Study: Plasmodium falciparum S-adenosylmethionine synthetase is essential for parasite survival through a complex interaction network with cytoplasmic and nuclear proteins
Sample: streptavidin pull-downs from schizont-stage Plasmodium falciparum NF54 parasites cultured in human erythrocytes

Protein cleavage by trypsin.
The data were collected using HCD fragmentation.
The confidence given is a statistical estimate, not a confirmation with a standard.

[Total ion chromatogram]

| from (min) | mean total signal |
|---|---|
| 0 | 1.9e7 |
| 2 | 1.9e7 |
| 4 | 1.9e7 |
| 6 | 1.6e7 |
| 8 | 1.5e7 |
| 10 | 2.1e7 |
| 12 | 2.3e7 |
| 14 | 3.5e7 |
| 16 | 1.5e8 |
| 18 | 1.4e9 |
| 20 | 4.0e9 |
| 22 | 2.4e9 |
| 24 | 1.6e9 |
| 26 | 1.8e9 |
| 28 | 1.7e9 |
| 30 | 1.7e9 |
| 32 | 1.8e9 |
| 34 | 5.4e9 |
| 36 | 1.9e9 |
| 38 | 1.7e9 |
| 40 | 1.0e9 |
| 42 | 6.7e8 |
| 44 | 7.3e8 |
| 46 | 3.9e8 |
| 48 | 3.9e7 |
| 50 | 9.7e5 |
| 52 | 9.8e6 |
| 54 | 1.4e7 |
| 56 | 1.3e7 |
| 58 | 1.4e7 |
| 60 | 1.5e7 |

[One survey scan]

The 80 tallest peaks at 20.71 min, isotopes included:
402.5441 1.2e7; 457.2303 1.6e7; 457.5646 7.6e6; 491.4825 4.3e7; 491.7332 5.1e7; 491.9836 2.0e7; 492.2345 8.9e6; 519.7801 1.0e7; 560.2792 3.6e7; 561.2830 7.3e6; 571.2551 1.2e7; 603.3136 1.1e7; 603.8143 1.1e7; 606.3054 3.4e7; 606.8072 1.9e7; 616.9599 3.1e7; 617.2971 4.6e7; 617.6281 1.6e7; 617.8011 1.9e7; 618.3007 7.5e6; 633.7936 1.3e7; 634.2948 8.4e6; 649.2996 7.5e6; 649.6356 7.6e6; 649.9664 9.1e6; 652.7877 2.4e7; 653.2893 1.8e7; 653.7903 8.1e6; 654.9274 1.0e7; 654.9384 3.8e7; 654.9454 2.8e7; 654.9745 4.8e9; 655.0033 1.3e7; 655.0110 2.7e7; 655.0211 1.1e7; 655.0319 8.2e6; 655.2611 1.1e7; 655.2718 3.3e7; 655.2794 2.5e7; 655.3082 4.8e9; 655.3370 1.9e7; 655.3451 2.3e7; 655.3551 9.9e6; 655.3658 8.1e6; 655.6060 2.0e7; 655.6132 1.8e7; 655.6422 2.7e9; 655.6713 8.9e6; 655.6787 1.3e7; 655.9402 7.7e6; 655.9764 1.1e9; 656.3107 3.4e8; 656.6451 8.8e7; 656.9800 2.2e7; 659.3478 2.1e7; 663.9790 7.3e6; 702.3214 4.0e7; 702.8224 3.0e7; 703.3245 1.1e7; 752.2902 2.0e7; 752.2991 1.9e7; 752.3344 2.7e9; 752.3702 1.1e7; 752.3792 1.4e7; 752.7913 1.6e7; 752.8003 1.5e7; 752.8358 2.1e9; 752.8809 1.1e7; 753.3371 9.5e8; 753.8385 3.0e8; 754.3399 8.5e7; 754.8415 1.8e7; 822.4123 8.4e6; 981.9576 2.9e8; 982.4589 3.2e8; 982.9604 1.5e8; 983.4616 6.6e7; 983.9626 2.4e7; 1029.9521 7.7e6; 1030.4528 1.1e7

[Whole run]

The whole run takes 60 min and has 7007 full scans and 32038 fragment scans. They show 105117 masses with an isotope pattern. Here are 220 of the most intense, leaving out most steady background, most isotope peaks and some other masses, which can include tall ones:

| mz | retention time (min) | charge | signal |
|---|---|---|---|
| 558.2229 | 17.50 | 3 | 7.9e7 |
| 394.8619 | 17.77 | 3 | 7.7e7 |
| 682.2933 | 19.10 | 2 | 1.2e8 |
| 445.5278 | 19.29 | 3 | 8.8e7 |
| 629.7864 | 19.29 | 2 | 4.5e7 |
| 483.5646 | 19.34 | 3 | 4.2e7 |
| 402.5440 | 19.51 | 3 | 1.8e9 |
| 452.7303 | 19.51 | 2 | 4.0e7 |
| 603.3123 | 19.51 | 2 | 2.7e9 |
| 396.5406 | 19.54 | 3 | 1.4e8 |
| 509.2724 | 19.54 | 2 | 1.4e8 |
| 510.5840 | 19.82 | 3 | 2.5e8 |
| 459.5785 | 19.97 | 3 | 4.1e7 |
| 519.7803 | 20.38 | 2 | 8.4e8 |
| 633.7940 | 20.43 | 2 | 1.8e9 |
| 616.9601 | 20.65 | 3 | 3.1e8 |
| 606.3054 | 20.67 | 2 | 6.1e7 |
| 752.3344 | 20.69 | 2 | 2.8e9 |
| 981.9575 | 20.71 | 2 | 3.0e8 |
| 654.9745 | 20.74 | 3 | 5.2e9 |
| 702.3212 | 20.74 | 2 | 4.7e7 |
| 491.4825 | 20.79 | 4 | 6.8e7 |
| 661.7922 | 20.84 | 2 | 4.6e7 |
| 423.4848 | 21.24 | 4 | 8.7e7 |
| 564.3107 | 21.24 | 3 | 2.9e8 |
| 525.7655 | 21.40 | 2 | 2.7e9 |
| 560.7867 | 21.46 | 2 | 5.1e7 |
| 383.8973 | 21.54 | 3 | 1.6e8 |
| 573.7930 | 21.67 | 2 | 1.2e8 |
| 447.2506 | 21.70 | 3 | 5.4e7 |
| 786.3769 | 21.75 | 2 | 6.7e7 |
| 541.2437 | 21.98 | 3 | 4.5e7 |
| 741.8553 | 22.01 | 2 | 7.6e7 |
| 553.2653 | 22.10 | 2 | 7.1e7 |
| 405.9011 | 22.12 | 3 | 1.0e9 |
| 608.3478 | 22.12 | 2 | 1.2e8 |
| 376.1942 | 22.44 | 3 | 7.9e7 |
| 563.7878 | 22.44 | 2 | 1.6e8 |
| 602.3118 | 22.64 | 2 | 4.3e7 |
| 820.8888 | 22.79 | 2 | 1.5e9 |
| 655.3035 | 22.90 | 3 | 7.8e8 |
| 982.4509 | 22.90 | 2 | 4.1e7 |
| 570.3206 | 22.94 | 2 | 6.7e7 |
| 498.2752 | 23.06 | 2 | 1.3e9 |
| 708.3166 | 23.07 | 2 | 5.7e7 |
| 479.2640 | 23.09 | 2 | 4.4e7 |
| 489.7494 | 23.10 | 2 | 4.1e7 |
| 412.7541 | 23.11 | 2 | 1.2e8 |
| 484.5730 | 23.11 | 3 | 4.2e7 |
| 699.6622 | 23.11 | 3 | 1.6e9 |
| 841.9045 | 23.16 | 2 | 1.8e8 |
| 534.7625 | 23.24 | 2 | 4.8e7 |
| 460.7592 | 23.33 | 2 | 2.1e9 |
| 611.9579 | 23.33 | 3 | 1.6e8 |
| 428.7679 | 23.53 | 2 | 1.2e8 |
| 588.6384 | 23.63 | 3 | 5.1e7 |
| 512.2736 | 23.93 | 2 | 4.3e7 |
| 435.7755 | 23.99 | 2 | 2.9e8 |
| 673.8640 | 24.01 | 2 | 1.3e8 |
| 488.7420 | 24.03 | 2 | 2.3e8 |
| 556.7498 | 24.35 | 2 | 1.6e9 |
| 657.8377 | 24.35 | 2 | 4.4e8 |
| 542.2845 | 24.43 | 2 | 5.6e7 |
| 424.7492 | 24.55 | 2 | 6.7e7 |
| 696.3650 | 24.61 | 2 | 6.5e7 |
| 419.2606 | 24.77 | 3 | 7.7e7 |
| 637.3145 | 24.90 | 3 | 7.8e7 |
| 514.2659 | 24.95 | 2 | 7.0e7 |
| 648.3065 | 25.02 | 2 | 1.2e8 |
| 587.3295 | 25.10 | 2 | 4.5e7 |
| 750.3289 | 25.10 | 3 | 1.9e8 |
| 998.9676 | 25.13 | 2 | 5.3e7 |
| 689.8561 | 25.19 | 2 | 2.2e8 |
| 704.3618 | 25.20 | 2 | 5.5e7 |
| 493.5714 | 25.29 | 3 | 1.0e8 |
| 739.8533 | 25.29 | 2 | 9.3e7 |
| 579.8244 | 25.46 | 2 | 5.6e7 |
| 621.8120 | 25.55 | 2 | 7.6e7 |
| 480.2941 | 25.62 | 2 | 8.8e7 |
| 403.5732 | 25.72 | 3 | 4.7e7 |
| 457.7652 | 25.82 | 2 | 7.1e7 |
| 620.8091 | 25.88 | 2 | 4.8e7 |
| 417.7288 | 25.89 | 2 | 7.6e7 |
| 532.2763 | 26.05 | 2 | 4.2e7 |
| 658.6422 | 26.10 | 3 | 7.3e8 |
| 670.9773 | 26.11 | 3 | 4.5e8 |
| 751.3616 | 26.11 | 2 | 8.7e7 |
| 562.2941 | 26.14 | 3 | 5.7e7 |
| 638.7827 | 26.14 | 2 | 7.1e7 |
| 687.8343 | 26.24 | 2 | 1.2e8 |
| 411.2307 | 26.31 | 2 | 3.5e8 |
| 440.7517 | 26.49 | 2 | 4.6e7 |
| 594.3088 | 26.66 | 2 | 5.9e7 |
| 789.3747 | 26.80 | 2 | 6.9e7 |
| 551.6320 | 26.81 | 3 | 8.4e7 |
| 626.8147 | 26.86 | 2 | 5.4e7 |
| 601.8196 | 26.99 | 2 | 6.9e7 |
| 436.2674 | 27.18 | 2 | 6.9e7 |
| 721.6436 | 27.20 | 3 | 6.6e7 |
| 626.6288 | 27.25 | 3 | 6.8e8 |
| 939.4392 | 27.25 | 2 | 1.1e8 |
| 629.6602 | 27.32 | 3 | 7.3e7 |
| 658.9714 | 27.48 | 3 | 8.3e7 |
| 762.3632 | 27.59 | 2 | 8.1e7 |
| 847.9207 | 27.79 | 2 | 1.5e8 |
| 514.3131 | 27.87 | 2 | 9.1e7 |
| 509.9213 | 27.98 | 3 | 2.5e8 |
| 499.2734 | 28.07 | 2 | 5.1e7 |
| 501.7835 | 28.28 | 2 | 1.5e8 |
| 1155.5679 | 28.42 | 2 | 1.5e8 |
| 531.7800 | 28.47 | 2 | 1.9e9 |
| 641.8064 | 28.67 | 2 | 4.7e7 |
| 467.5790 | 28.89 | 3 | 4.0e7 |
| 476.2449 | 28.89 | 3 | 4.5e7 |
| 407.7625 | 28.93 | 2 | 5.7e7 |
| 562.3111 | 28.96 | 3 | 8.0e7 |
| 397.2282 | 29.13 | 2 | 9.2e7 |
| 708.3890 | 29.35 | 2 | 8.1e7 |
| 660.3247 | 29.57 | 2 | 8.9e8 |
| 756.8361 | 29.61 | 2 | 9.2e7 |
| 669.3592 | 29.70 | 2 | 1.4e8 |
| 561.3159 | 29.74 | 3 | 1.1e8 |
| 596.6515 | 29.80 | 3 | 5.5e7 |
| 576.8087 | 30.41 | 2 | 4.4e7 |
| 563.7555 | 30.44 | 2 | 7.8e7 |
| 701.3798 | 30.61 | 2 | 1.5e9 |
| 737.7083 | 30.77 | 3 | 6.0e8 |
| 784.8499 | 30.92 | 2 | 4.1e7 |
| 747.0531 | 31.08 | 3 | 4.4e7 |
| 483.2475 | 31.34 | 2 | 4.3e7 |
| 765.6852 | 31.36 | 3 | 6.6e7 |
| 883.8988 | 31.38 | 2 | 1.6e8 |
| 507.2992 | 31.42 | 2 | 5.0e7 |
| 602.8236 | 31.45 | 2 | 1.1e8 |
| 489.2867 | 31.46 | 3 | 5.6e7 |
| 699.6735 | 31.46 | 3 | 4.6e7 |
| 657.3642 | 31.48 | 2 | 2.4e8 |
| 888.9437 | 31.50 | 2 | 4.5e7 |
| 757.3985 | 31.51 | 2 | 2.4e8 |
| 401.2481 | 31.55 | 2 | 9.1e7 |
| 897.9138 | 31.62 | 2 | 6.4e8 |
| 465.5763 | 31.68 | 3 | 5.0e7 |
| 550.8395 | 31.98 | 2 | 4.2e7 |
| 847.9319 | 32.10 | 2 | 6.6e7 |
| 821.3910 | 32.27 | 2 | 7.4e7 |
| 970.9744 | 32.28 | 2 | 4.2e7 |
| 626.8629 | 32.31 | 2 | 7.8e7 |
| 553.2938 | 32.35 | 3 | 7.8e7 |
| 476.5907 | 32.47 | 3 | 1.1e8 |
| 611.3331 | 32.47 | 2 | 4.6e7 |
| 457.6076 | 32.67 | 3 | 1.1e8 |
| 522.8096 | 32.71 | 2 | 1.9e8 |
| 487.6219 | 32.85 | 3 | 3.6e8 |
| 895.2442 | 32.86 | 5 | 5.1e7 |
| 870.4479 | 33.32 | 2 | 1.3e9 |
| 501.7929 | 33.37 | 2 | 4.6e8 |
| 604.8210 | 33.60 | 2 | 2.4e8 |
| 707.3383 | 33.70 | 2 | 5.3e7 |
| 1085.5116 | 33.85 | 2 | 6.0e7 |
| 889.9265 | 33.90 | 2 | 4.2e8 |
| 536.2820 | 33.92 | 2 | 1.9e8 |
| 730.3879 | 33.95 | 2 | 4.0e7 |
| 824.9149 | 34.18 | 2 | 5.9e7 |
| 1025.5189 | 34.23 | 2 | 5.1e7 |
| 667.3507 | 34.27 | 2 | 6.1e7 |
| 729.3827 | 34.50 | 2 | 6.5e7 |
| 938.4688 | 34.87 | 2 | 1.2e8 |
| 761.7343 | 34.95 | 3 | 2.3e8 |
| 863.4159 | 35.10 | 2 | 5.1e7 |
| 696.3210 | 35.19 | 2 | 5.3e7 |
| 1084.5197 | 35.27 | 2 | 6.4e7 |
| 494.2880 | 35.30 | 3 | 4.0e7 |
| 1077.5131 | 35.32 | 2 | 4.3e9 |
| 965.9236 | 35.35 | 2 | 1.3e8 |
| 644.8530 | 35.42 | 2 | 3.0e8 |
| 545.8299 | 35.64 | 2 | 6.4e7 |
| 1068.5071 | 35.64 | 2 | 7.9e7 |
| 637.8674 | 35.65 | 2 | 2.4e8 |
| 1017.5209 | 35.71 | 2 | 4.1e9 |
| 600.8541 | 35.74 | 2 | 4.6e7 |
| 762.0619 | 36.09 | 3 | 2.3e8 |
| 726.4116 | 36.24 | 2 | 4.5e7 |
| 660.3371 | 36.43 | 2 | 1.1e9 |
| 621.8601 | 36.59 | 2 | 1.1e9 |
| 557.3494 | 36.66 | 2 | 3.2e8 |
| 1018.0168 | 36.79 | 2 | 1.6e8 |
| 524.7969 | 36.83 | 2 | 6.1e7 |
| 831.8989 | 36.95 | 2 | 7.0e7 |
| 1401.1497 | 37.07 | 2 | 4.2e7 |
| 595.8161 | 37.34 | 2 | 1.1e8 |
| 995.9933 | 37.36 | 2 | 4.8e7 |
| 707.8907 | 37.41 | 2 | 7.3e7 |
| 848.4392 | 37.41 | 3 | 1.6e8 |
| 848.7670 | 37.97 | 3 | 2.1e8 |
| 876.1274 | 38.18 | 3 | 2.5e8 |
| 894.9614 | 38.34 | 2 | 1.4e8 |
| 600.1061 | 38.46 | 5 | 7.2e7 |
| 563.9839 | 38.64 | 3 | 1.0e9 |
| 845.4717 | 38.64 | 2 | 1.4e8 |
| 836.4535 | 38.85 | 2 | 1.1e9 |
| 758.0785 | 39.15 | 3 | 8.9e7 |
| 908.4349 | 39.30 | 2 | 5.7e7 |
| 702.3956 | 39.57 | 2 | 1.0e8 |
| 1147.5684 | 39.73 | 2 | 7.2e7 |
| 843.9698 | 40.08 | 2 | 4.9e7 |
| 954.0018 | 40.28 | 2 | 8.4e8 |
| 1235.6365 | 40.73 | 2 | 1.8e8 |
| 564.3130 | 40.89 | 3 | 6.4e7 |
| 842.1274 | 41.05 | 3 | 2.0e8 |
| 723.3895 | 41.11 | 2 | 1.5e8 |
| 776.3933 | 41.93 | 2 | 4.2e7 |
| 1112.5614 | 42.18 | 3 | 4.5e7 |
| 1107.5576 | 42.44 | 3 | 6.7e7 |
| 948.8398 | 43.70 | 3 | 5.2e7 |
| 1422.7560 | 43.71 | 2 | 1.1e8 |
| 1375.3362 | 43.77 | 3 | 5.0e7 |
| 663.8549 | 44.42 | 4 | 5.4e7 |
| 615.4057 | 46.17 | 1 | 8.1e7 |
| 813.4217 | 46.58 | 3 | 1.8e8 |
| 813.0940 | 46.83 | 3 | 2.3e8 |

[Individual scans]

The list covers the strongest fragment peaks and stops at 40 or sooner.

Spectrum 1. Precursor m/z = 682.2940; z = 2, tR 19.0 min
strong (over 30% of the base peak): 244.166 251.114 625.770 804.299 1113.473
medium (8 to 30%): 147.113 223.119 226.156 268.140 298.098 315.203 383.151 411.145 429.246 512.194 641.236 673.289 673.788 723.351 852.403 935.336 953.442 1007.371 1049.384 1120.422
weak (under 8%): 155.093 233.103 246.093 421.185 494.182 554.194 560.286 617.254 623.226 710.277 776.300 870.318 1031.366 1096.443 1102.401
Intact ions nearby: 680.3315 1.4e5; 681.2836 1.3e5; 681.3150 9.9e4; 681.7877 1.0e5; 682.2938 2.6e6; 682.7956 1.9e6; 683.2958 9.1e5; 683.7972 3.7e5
Peak assignments: 147.113 -> y1+, 223.119 -> a2+, 226.156 -> y2-H2O+, 233.103 -> b2-H2O+, 244.166 -> y2+, 246.093 -> int(MN), 251.114 -> b2+, 298.098 -> int(HC[Carbamidomethyl]), 315.203 -> y3+, 383.151 -> a3+, 411.145 -> b3+, 429.246 -> y4+, 494.182 -> b4-H2O+, 512.194 -> b4+, 554.194 -> int(C[Carbamidomethyl]TEY), 560.286 -> y5+, 617.254 -> y10-NH3++, 623.226 -> b5-H2O+, 625.770 -> y10++, 641.236 -> b5+, 673.289 -> precursor-H2O++, 673.788 -> precursor-H2O++ 13C, 723.351 -> y6+, 776.300 -> a6+, 804.299 -> b6+, 935.336 -> b7+, 953.442 -> y8+, 1031.366 -> b8-H2O+, 1049.384 -> b8+, 1096.443 -> y9-NH3+, 1102.401 -> b9-H2O+, 1113.473 -> y9+, 1120.422 -> b9+
Ranked matches:
- [Acetyl]-AHC[Carbamidomethyl]TEYMNAPK	99%

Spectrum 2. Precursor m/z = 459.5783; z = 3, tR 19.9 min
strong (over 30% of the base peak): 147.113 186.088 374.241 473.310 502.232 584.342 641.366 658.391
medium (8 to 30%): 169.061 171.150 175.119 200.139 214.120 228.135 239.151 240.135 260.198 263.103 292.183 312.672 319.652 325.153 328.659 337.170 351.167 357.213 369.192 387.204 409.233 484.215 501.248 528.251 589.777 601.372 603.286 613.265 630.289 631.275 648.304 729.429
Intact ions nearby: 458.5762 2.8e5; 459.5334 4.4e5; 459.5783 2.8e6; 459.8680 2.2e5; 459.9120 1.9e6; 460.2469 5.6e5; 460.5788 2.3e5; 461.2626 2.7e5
Peak assignments: 147.113 -> y1+, 186.088 -> int(GQ), 200.139 -> int(QV-CO), 214.120 -> int(VN), 228.135 -> int(QV), 239.151 -> b2-H2O+, 240.135 -> b2-NH3+, 260.198 -> y2+, 263.103 -> int(FD), 351.167 -> b6-H2O++, 357.213 -> y3-NH3+, 374.241 -> y3+, 387.204 -> b3-NH3+, 473.310 -> y4+, 501.248 -> b4-H2O+, 502.232 -> b4-NH3+, 584.342 -> y5-NH3+, 601.372 -> y5+, 630.289 -> b5-H2O+, 631.275 -> b5-NH3+, 641.366 -> y6-NH3+, 648.304 -> b5+, 658.391 -> y6+, 729.429 -> y7+
Ranked matches:
- QKFDEAGQVNLK	99%

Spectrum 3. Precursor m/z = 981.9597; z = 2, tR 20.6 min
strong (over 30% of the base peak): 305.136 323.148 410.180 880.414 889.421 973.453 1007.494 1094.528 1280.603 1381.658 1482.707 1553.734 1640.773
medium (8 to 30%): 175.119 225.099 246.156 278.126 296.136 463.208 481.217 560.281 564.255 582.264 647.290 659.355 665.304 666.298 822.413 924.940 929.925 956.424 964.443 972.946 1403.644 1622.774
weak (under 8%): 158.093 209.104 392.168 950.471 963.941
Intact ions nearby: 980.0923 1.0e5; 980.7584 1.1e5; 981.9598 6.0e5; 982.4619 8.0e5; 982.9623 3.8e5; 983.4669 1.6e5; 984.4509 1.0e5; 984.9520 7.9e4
Peak assignments: 158.093 -> a2+, 175.119 -> y1+, 209.104 -> int(AH), 225.099 -> int(HS), 246.156 -> y2+, 278.126 -> int(AHS-H2O), 296.136 -> int(AHS), 305.136 -> b3-H2O+, 323.148 -> b3+, 392.168 -> b4-H2O+, 410.180 -> b4+, 463.208 -> b5-H2O+, 481.217 -> b5+, 560.281 -> y6+, 564.255 -> b6-H2O+, 582.264 -> b6+, 659.355 -> y7+, 665.304 -> b7-H2O+, 822.413 -> y8+, 880.414 -> y17-H2O++, 889.421 -> y17++, 924.940 -> y18++, 950.471 -> y9+, 956.424 -> b9+, 972.946 -> precursor-H2O++, 973.453 -> precursor-NH3++, 1007.494 -> y10+, 1094.528 -> y11+, 1280.603 -> y12+, 1381.658 -> y13+, 1403.644 -> b13+, 1482.707 -> y14+, 1553.734 -> y15+, 1622.774 -> y16-H2O+, 1640.773 -> y16+
Ranked matches:
- NAHSATTWSGQYVGGAEAR	99%

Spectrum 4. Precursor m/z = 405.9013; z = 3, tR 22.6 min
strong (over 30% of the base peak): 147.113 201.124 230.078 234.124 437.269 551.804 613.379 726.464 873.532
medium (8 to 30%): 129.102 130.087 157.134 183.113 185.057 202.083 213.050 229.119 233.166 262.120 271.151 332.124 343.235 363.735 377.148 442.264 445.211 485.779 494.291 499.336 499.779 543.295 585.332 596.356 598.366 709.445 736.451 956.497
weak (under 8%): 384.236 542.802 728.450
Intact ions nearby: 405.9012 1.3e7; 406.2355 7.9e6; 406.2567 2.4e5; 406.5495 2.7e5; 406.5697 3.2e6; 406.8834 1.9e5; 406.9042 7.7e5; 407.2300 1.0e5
Peak assignments: 129.102 -> y1-H2O+, 130.087 -> y1-NH3+, 147.113 -> y1+, 201.124 -> a2+, 202.083 -> int(DN-CO), 229.119 -> b2+, 230.078 -> int(DN), 234.124 -> int(NF-CO), 262.120 -> int(NF), 271.151 -> int(NR), 343.235 -> y3+, 363.735 -> y6++, 377.148 -> int(DNF), 384.236 -> int(INR), 437.269 -> y7++, 485.779 -> y8-NH3++, 494.291 -> y8++, 499.336 -> y4+, 542.802 -> y9-H2O++, 543.295 -> y9-NH3++, 551.804 -> y9++, 596.356 -> y5-NH3+, 613.379 -> y5+, 726.464 -> y6+, 873.532 -> y7+
Ranked matches:
- LDNFINRPVK	99%

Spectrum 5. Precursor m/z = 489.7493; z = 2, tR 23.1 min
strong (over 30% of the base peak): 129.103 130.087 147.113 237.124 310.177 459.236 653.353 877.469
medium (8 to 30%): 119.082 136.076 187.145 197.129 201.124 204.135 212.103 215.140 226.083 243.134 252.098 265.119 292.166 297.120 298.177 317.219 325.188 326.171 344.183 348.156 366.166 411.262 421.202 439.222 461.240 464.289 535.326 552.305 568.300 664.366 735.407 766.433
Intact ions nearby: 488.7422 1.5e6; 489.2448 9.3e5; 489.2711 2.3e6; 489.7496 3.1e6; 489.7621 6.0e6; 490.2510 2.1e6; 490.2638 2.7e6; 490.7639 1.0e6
Peak assignments: 129.103 -> y1-H2O+, 130.087 -> y1-NH3+, 147.113 -> y1+, 204.135 -> y2+, 226.083 -> b2-H2O+, 297.120 -> b3-H2O+, 317.219 -> y3+, 348.156 -> int(EAF), 461.240 -> int(EAFL), 464.289 -> y4+, 535.326 -> y5+, 664.366 -> y6+, 735.407 -> y7+
Ranked matches:
- ENAEAFLGK	99%

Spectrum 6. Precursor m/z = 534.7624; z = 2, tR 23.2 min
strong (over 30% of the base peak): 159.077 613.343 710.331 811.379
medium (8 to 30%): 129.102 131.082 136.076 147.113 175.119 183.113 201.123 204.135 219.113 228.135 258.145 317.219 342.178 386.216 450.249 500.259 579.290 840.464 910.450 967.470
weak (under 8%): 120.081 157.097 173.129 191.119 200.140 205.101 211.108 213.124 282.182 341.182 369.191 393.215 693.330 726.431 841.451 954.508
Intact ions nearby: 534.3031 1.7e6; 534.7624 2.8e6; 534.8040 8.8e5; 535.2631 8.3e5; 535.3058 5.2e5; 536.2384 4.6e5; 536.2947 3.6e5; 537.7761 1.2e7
Peak assignments: 120.081 -> Imm-F, 129.102 -> int(GV-CO), 131.082 -> a2+, 157.097 -> int(GV), 159.077 -> b2+, 173.129 -> int(VT-CO), 175.119 -> y1+, 183.113 -> int(VT-H2O), 201.123 -> int(VT), 258.145 -> b3+, 341.182 -> b4-H2O+, 450.249 -> y3+, 579.290 -> y4+, 710.331 -> y5+, 811.379 -> y6+, 910.450 -> y7+, 967.470 -> y8+
Ranked matches:
- TGVTMEQFR	99%
Looks chimeric with: LNNILNPNR, charge 2, m/z 534.30; its peaks: 228.135 -> b2+, 342.178 -> b3+, 386.216 -> y3+, 500.259 -> y4+, 613.343 -> y5+, 726.431 -> y6+, 954.508 -> y8+

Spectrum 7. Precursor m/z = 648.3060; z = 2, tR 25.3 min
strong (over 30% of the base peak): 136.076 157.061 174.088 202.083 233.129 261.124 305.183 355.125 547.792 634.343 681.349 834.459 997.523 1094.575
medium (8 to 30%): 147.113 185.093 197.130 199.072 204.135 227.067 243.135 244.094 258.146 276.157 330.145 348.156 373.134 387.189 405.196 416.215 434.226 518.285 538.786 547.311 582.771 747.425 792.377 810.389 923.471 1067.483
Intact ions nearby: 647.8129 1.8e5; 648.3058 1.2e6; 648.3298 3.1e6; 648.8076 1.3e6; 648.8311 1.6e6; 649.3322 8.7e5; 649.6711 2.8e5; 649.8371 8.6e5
Peak assignments: 136.076 -> Imm-Y, 147.113 -> y1+, 227.067 -> b2-H2O+, 258.146 -> y2-H2O+, 276.157 -> y2+, 355.125 -> b3-H2O+, 373.134 -> b3+, 387.189 -> y3-H2O+, 405.196 -> y3+, 518.285 -> y4+, 681.349 -> y5+, 792.377 -> y6-H2O+, 810.389 -> y6+, 923.471 -> y7+
Ranked matches:
- EDQLEYLEEK	99%
Looks chimeric with: NSPYSLSIETGK, charge 2, m/z 648.33; its peaks: 202.083 -> b2+, 204.135 -> y2+, 305.183 -> y3+, 434.226 -> y4+, 547.311 -> y5+, 634.343 -> y6+, 747.425 -> y7+, 834.459 -> y8+, 997.523 -> y9+, 1094.575 -> y10+

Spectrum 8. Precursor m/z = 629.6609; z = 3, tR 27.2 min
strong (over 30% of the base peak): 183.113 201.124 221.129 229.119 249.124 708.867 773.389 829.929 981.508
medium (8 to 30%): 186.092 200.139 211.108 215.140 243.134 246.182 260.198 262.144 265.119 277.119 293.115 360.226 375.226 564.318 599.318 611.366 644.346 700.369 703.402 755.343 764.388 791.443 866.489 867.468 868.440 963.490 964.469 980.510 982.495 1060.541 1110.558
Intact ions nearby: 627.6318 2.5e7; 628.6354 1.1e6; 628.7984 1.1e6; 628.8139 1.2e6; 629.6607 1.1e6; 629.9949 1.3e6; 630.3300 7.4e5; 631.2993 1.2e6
Peak assignments: 201.124 -> a2+, 211.108 -> b2-H2O+, 215.140 -> int(LE-CO), 229.119 -> b2+, 243.134 -> int(LE), 246.182 -> y2+, 360.226 -> y3+, 564.318 -> y5+, 644.346 -> y12++, 708.867 -> y13++, 773.389 -> y14++, 791.443 -> y7+, 829.929 -> y15++, 963.490 -> y9+, 964.469 -> b9-NH3+, 981.508 -> b9+, 1060.541 -> y10+
Ranked matches:
- EVLEEARPGDNIGFNVK	99%

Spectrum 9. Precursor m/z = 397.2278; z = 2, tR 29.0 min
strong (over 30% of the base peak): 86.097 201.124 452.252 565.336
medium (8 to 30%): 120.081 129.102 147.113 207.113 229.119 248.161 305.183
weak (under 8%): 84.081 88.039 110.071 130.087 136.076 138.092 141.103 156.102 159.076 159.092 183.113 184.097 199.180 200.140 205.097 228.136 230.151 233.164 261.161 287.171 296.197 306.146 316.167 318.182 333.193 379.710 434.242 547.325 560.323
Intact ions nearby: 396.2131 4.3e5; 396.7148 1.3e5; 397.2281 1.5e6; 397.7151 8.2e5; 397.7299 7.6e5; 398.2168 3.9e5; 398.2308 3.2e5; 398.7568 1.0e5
Peak assignments: 84.081 -> Imm-K-NH3, 86.097 -> Imm-L/I, 88.039 -> a1+, 120.081 -> Imm-F, 129.102 -> y1-H2O+, 130.087 -> y1-NH3+, 147.113 -> y1+, 159.076 -> int(GT), 201.124 -> a2+, 205.097 -> int(FG), 229.119 -> b2+, 230.151 -> y2-H2O+, 233.164 -> int(LF-CO), 248.161 -> y2+, 261.161 -> int(LF), 287.171 -> y3-H2O+, 305.183 -> y3+, 306.146 -> int(FGT), 318.182 -> int(LFG), 434.242 -> y4-H2O+, 452.252 -> y4+, 547.325 -> y5-H2O+, 565.336 -> y5+
Ranked matches:
- DLLFGTK	99%

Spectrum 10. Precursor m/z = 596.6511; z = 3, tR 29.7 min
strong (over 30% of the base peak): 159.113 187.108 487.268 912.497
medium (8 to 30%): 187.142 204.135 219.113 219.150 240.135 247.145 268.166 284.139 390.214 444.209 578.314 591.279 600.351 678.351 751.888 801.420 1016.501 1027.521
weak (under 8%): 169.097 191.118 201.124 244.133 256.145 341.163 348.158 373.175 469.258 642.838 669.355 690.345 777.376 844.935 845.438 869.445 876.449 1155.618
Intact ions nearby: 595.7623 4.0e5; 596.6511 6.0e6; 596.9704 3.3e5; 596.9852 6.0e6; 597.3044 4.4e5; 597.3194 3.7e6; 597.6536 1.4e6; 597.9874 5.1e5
Peak assignments: 159.113 -> a2+, 169.097 -> b2-H2O+, 187.108 -> b2+, 191.118 -> int(FA-CO), 204.135 -> y2+, 219.113 -> int(FA), 219.150 -> int(VF-CO), 247.145 -> int(VF), 256.145 -> int(PW-CO), 268.166 -> b3-H2O+, 284.139 -> int(PW), 341.163 -> int(PWG), 348.158 -> int(FAE), 373.175 -> int(EKD), 390.214 -> y3+, 444.209 -> int(AEKD), 469.258 -> y4-H2O+, 487.268 -> y4+, 578.314 -> y10++, 600.351 -> y5+, 642.838 -> y11++, 678.351 -> y12++, 751.888 -> y13++, 801.420 -> y14++, 844.935 -> y15++, 845.438 -> y15++ 13C, 876.449 -> b8+, 912.497 -> y8+, 1027.521 -> y9+, 1155.618 -> y10+
Ranked matches:
- VSVFAEKDPSQIPWGK	99%

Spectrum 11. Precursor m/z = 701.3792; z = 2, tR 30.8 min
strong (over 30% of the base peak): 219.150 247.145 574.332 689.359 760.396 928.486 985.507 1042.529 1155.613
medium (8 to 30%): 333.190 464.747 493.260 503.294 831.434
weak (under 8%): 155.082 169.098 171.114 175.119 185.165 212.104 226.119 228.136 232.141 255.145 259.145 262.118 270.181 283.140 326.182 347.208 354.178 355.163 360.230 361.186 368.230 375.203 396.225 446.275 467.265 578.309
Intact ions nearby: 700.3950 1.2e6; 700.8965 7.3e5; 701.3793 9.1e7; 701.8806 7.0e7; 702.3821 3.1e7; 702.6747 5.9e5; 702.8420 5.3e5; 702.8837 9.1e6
Peak assignments: 155.082 -> int(GP), 169.098 -> int(PA), 171.114 -> int(LG), 175.119 -> y1+, 212.104 -> int(GGP), 219.150 -> a2+, 226.119 -> int(GPA), 228.136 -> int(LGG), 232.141 -> y2+, 247.145 -> b2+, 270.181 -> int(VLG), 283.140 -> int(GGPA), 333.190 -> y3+, 355.163 -> int(PAAD), 360.230 -> b3+, 446.275 -> y4+, 464.747 -> y10++, 493.260 -> y11++, 503.294 -> y5+, 574.332 -> y6+, 578.309 -> y13++, 689.359 -> y7+, 760.396 -> y8+, 831.434 -> y9+, 928.486 -> y10+, 985.507 -> y11+, 1042.529 -> y12+, 1155.613 -> y13+
Ranked matches:
- FVLGGPAADAGLTGR	99%

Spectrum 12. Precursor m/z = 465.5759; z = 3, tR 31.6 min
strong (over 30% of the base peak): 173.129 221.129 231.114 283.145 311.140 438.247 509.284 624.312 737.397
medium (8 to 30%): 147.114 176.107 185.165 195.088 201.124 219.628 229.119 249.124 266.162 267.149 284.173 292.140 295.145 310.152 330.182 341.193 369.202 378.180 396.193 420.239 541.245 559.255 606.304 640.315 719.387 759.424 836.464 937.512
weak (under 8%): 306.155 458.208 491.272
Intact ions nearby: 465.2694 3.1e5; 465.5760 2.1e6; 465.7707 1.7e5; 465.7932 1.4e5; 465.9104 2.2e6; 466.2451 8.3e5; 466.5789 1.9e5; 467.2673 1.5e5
Peak assignments: 147.114 -> y1+, 173.129 -> int(TV-CO), 195.088 -> int(GH), 201.124 -> int(TV), 219.628 -> y4++, 221.129 -> int(FT-CO), 229.119 -> int(ID), 231.114 -> int(FT-H2O), 249.124 -> int(FT), 266.162 -> y2-H2O+, 267.149 -> y2-NH3+, 283.145 -> a2+, 284.173 -> y2+, 292.140 -> int(PGH), 295.145 -> int(FF), 311.140 -> b2+, 341.193 -> y3+, 369.202 -> y7++, 378.180 -> int(FFT-H2O), 396.193 -> int(FFT), 420.239 -> y4-H2O+, 438.247 -> y4+, 458.208 -> b3+, 509.284 -> y5+, 541.245 -> b4-H2O+, 559.255 -> b4+, 606.304 -> y6-H2O+, 624.312 -> y6+, 640.315 -> b5-H2O+, 719.387 -> y7-H2O+, 737.397 -> y7+, 836.464 -> y8+, 937.512 -> y9+
Ranked matches:
- YFFTVIDAPGHK	99%

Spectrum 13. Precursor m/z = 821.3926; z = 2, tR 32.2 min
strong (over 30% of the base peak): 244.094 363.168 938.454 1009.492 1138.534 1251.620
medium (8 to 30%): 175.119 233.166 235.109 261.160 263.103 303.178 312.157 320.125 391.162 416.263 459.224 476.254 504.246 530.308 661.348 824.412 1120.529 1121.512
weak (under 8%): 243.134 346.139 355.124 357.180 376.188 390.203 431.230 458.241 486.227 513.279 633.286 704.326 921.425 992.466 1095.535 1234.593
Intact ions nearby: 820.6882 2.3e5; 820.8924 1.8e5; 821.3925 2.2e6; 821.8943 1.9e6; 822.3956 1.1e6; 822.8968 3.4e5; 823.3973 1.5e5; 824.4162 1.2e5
Peak assignments: 175.119 -> y1+, 233.166 -> int(FL-CO), 235.109 -> int(DF-CO), 243.134 -> int(LE), 244.094 -> b3+, 261.160 -> int(FL), 263.103 -> int(DF), 303.178 -> y2+, 320.125 -> int(GDF), 363.168 -> a4+, 376.188 -> int(DFL), 390.203 -> int(FLE), 391.162 -> b4+, 416.263 -> y3+, 476.254 -> a5+, 504.246 -> b5+, 513.279 -> y4-NH3+, 530.308 -> y4+, 633.286 -> b6+, 661.348 -> y5+, 704.326 -> b7+, 824.412 -> y6+, 921.425 -> y7-NH3+, 938.454 -> y7+, 992.466 -> y8-NH3+, 1009.492 -> y8+, 1120.529 -> y9-H2O+, 1121.512 -> y9-NH3+, 1138.534 -> y9+, 1234.593 -> y10-NH3+, 1251.620 -> y10+
Ranked matches:
- AGDFLEANYMNLQR	99%

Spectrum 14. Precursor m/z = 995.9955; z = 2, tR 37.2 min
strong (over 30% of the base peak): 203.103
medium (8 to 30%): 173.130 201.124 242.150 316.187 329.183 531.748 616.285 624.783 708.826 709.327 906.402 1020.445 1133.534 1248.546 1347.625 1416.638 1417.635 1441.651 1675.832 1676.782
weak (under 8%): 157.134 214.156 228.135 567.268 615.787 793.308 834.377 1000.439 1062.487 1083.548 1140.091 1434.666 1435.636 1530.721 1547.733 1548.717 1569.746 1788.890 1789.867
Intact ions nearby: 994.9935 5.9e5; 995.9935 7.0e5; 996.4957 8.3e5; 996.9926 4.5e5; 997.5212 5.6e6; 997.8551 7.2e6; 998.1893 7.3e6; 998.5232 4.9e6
Peak assignments: 173.130 -> int(SL-CO), 201.124 -> int(SL), 203.103 -> y2+, 214.156 -> int(LQ-CO), 228.135 -> int(LN), 242.150 -> int(LQ), 316.187 -> y3+, 329.183 -> int(SLQ), 567.268 -> b10++, 615.787 -> b11-H2O++, 616.285 -> b11-H2O++ 13C, 624.783 -> b11++, 708.826 -> b13-H2O++, 709.327 -> b13-NH3++, 793.308 -> b7+, 906.402 -> b8+, 1020.445 -> b9+, 1133.534 -> b10+, 1248.546 -> b11+, 1347.625 -> b12+, 1416.638 -> b13-H2O+, 1417.635 -> b13-NH3+, 1434.666 -> b13+, 1530.721 -> b14-NH3+, 1547.733 -> b14+, 1675.832 -> b15+, 1788.890 -> b16+
Ranked matches:
- DAPDHQELNLDVSLQLPS	99%

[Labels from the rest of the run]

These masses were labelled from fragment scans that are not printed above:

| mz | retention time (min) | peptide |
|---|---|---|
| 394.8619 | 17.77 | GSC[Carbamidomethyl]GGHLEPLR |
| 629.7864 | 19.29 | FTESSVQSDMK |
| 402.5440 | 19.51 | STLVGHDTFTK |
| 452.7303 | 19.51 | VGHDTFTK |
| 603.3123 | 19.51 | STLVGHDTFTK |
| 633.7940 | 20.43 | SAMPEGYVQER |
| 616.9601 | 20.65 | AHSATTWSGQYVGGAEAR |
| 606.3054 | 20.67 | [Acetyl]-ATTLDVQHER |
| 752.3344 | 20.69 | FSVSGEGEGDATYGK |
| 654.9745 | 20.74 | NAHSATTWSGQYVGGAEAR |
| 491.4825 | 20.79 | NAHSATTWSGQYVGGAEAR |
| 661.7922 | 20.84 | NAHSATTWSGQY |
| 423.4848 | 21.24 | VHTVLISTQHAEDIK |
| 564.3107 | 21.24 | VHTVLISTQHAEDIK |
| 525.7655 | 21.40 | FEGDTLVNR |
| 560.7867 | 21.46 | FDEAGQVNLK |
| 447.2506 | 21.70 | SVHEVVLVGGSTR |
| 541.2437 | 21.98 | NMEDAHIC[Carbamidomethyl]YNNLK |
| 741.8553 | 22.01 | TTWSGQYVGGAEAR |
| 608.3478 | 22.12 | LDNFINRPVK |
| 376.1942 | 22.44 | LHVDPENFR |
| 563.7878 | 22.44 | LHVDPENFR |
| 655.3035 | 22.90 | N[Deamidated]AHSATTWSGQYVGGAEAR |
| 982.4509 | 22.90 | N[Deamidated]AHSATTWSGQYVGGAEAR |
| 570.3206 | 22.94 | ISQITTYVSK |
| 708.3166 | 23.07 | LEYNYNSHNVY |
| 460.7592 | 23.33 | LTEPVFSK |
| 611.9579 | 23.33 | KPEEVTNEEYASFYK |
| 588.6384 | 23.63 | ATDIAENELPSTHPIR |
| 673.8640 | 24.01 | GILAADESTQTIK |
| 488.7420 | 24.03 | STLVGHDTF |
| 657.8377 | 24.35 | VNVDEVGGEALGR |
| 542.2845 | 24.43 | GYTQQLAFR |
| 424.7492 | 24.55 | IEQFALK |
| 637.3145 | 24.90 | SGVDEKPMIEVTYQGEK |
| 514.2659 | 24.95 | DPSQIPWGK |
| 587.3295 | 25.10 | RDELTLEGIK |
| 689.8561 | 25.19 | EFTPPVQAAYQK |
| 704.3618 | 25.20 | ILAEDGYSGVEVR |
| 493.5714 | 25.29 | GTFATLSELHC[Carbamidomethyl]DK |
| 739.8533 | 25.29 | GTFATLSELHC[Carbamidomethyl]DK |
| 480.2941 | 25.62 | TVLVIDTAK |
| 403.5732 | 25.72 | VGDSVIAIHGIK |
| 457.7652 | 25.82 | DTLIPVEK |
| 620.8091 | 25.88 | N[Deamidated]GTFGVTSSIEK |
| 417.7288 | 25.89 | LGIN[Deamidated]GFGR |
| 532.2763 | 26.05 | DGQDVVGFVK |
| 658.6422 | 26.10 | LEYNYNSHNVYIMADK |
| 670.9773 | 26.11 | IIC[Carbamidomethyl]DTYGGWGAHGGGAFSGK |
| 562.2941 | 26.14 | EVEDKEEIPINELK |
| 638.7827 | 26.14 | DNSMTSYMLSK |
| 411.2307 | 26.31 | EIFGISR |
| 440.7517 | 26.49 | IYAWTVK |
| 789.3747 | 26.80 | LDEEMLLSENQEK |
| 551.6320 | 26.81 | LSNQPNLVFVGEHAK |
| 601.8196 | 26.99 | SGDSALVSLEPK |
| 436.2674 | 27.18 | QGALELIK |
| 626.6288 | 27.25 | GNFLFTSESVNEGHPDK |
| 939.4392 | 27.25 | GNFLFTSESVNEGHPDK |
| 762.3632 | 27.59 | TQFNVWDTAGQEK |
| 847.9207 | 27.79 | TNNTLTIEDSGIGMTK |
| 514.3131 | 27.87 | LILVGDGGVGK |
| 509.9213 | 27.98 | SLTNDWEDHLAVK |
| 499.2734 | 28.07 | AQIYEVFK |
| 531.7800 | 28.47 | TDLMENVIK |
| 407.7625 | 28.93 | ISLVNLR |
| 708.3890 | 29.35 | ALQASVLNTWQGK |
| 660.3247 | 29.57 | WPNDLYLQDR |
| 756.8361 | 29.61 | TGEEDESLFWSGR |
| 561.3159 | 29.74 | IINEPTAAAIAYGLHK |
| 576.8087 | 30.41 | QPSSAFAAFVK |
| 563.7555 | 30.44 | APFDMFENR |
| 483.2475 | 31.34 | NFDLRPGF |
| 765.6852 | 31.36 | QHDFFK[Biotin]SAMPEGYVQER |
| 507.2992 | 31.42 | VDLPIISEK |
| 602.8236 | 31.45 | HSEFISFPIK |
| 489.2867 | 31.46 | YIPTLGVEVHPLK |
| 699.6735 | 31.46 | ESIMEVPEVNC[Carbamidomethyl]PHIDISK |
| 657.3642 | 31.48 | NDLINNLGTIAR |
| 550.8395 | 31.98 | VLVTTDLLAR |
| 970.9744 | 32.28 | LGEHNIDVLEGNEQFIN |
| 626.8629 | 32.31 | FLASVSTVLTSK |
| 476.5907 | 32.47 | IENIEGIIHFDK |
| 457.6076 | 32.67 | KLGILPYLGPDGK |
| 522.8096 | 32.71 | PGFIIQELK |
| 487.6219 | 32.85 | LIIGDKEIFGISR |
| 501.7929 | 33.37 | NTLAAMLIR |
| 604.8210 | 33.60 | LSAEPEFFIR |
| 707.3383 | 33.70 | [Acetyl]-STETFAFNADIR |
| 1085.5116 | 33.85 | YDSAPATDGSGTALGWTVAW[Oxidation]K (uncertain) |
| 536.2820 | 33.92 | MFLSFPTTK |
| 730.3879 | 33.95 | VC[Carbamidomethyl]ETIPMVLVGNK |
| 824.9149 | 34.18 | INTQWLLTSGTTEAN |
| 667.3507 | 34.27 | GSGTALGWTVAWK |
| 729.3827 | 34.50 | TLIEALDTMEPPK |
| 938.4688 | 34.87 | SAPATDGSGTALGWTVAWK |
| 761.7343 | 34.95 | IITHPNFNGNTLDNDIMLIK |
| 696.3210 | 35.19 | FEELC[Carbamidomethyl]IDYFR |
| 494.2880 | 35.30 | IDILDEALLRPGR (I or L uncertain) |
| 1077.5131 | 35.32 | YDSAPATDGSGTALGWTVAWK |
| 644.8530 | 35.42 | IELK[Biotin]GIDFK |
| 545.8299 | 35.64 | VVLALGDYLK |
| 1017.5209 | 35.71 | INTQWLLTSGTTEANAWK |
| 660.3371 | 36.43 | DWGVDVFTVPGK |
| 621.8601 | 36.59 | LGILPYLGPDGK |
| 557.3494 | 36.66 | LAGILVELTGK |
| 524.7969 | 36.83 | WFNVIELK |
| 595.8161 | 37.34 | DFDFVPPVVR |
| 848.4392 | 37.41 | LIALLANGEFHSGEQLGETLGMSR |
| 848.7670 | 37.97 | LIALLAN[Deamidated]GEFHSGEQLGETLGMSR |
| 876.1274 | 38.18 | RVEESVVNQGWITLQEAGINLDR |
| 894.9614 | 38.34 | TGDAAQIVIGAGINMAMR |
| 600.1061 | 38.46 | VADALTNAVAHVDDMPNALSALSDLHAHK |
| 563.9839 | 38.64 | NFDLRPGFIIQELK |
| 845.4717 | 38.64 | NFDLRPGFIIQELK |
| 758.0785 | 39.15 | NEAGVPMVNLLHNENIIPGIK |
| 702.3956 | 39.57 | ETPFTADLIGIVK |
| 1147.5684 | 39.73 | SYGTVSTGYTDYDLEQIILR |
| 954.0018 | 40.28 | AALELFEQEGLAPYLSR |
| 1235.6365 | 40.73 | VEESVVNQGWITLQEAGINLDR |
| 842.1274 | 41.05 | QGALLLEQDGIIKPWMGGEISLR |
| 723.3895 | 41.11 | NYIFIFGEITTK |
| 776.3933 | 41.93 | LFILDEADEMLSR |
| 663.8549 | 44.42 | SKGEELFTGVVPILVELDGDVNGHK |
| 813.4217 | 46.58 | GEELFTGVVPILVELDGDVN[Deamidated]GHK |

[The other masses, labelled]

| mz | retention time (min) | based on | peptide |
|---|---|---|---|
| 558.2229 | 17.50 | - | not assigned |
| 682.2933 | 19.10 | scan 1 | [Acetyl]-AHC[Carbamidomethyl]TEYMNAPK |
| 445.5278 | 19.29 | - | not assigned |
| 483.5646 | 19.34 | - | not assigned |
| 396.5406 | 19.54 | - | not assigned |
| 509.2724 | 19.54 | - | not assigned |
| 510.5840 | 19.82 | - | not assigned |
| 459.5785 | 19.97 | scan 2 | QKFDEAGQVNLK |
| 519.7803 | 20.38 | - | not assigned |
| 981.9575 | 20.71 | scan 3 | NAHSATTWSGQYVGGAEAR |
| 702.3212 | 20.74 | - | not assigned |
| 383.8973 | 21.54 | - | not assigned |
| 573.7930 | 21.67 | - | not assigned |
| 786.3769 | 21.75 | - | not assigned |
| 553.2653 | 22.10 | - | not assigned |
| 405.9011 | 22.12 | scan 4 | LDNFINRPVK |
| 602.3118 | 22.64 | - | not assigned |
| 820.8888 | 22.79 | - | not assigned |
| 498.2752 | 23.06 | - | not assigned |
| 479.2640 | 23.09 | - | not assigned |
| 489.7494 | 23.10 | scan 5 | ENAEAFLGK |
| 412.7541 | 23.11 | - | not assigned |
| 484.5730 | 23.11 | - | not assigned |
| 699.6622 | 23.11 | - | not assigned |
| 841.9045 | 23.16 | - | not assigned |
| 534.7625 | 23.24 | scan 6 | TGVTMEQFR |
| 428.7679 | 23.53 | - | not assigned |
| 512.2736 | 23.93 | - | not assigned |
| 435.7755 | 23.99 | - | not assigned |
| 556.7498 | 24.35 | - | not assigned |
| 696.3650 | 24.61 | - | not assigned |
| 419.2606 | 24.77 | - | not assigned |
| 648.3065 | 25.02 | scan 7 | EDQLEYLEEK |
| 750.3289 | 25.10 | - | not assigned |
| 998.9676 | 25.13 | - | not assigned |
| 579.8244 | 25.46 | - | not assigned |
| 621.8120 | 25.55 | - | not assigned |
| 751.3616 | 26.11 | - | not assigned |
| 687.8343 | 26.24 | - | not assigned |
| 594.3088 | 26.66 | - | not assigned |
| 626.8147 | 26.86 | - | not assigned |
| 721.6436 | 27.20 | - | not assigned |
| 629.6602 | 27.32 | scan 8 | EVLEEARPGDNIGFNVK |
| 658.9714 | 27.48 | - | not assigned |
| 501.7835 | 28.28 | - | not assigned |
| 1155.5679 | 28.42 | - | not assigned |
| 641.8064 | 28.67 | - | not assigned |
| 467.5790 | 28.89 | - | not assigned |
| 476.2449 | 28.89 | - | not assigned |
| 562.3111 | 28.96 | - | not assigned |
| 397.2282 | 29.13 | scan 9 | DLLFGTK |
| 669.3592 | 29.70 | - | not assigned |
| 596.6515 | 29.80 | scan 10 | VSVFAEKDPSQIPWGK |
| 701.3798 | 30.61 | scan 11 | FVLGGPAADAGLTGR |
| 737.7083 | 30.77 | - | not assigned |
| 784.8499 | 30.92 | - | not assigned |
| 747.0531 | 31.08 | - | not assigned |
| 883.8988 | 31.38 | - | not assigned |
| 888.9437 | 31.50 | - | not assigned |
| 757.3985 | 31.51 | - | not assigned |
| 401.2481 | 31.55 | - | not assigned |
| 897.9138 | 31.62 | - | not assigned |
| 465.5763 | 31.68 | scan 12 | YFFTVIDAPGHK |
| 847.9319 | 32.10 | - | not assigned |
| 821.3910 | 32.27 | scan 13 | AGDFLEANYMNLQR |
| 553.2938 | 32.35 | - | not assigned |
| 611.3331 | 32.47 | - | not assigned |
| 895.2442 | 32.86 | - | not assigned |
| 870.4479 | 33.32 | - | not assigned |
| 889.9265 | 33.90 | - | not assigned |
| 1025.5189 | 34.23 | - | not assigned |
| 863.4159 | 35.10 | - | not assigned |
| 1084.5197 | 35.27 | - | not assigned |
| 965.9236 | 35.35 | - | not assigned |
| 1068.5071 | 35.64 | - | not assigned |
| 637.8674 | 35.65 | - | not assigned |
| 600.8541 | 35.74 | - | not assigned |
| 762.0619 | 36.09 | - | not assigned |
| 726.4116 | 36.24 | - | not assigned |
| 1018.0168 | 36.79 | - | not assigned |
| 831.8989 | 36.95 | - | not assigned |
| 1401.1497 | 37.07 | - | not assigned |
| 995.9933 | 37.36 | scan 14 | DAPDHQELNLDVSLQLPS |
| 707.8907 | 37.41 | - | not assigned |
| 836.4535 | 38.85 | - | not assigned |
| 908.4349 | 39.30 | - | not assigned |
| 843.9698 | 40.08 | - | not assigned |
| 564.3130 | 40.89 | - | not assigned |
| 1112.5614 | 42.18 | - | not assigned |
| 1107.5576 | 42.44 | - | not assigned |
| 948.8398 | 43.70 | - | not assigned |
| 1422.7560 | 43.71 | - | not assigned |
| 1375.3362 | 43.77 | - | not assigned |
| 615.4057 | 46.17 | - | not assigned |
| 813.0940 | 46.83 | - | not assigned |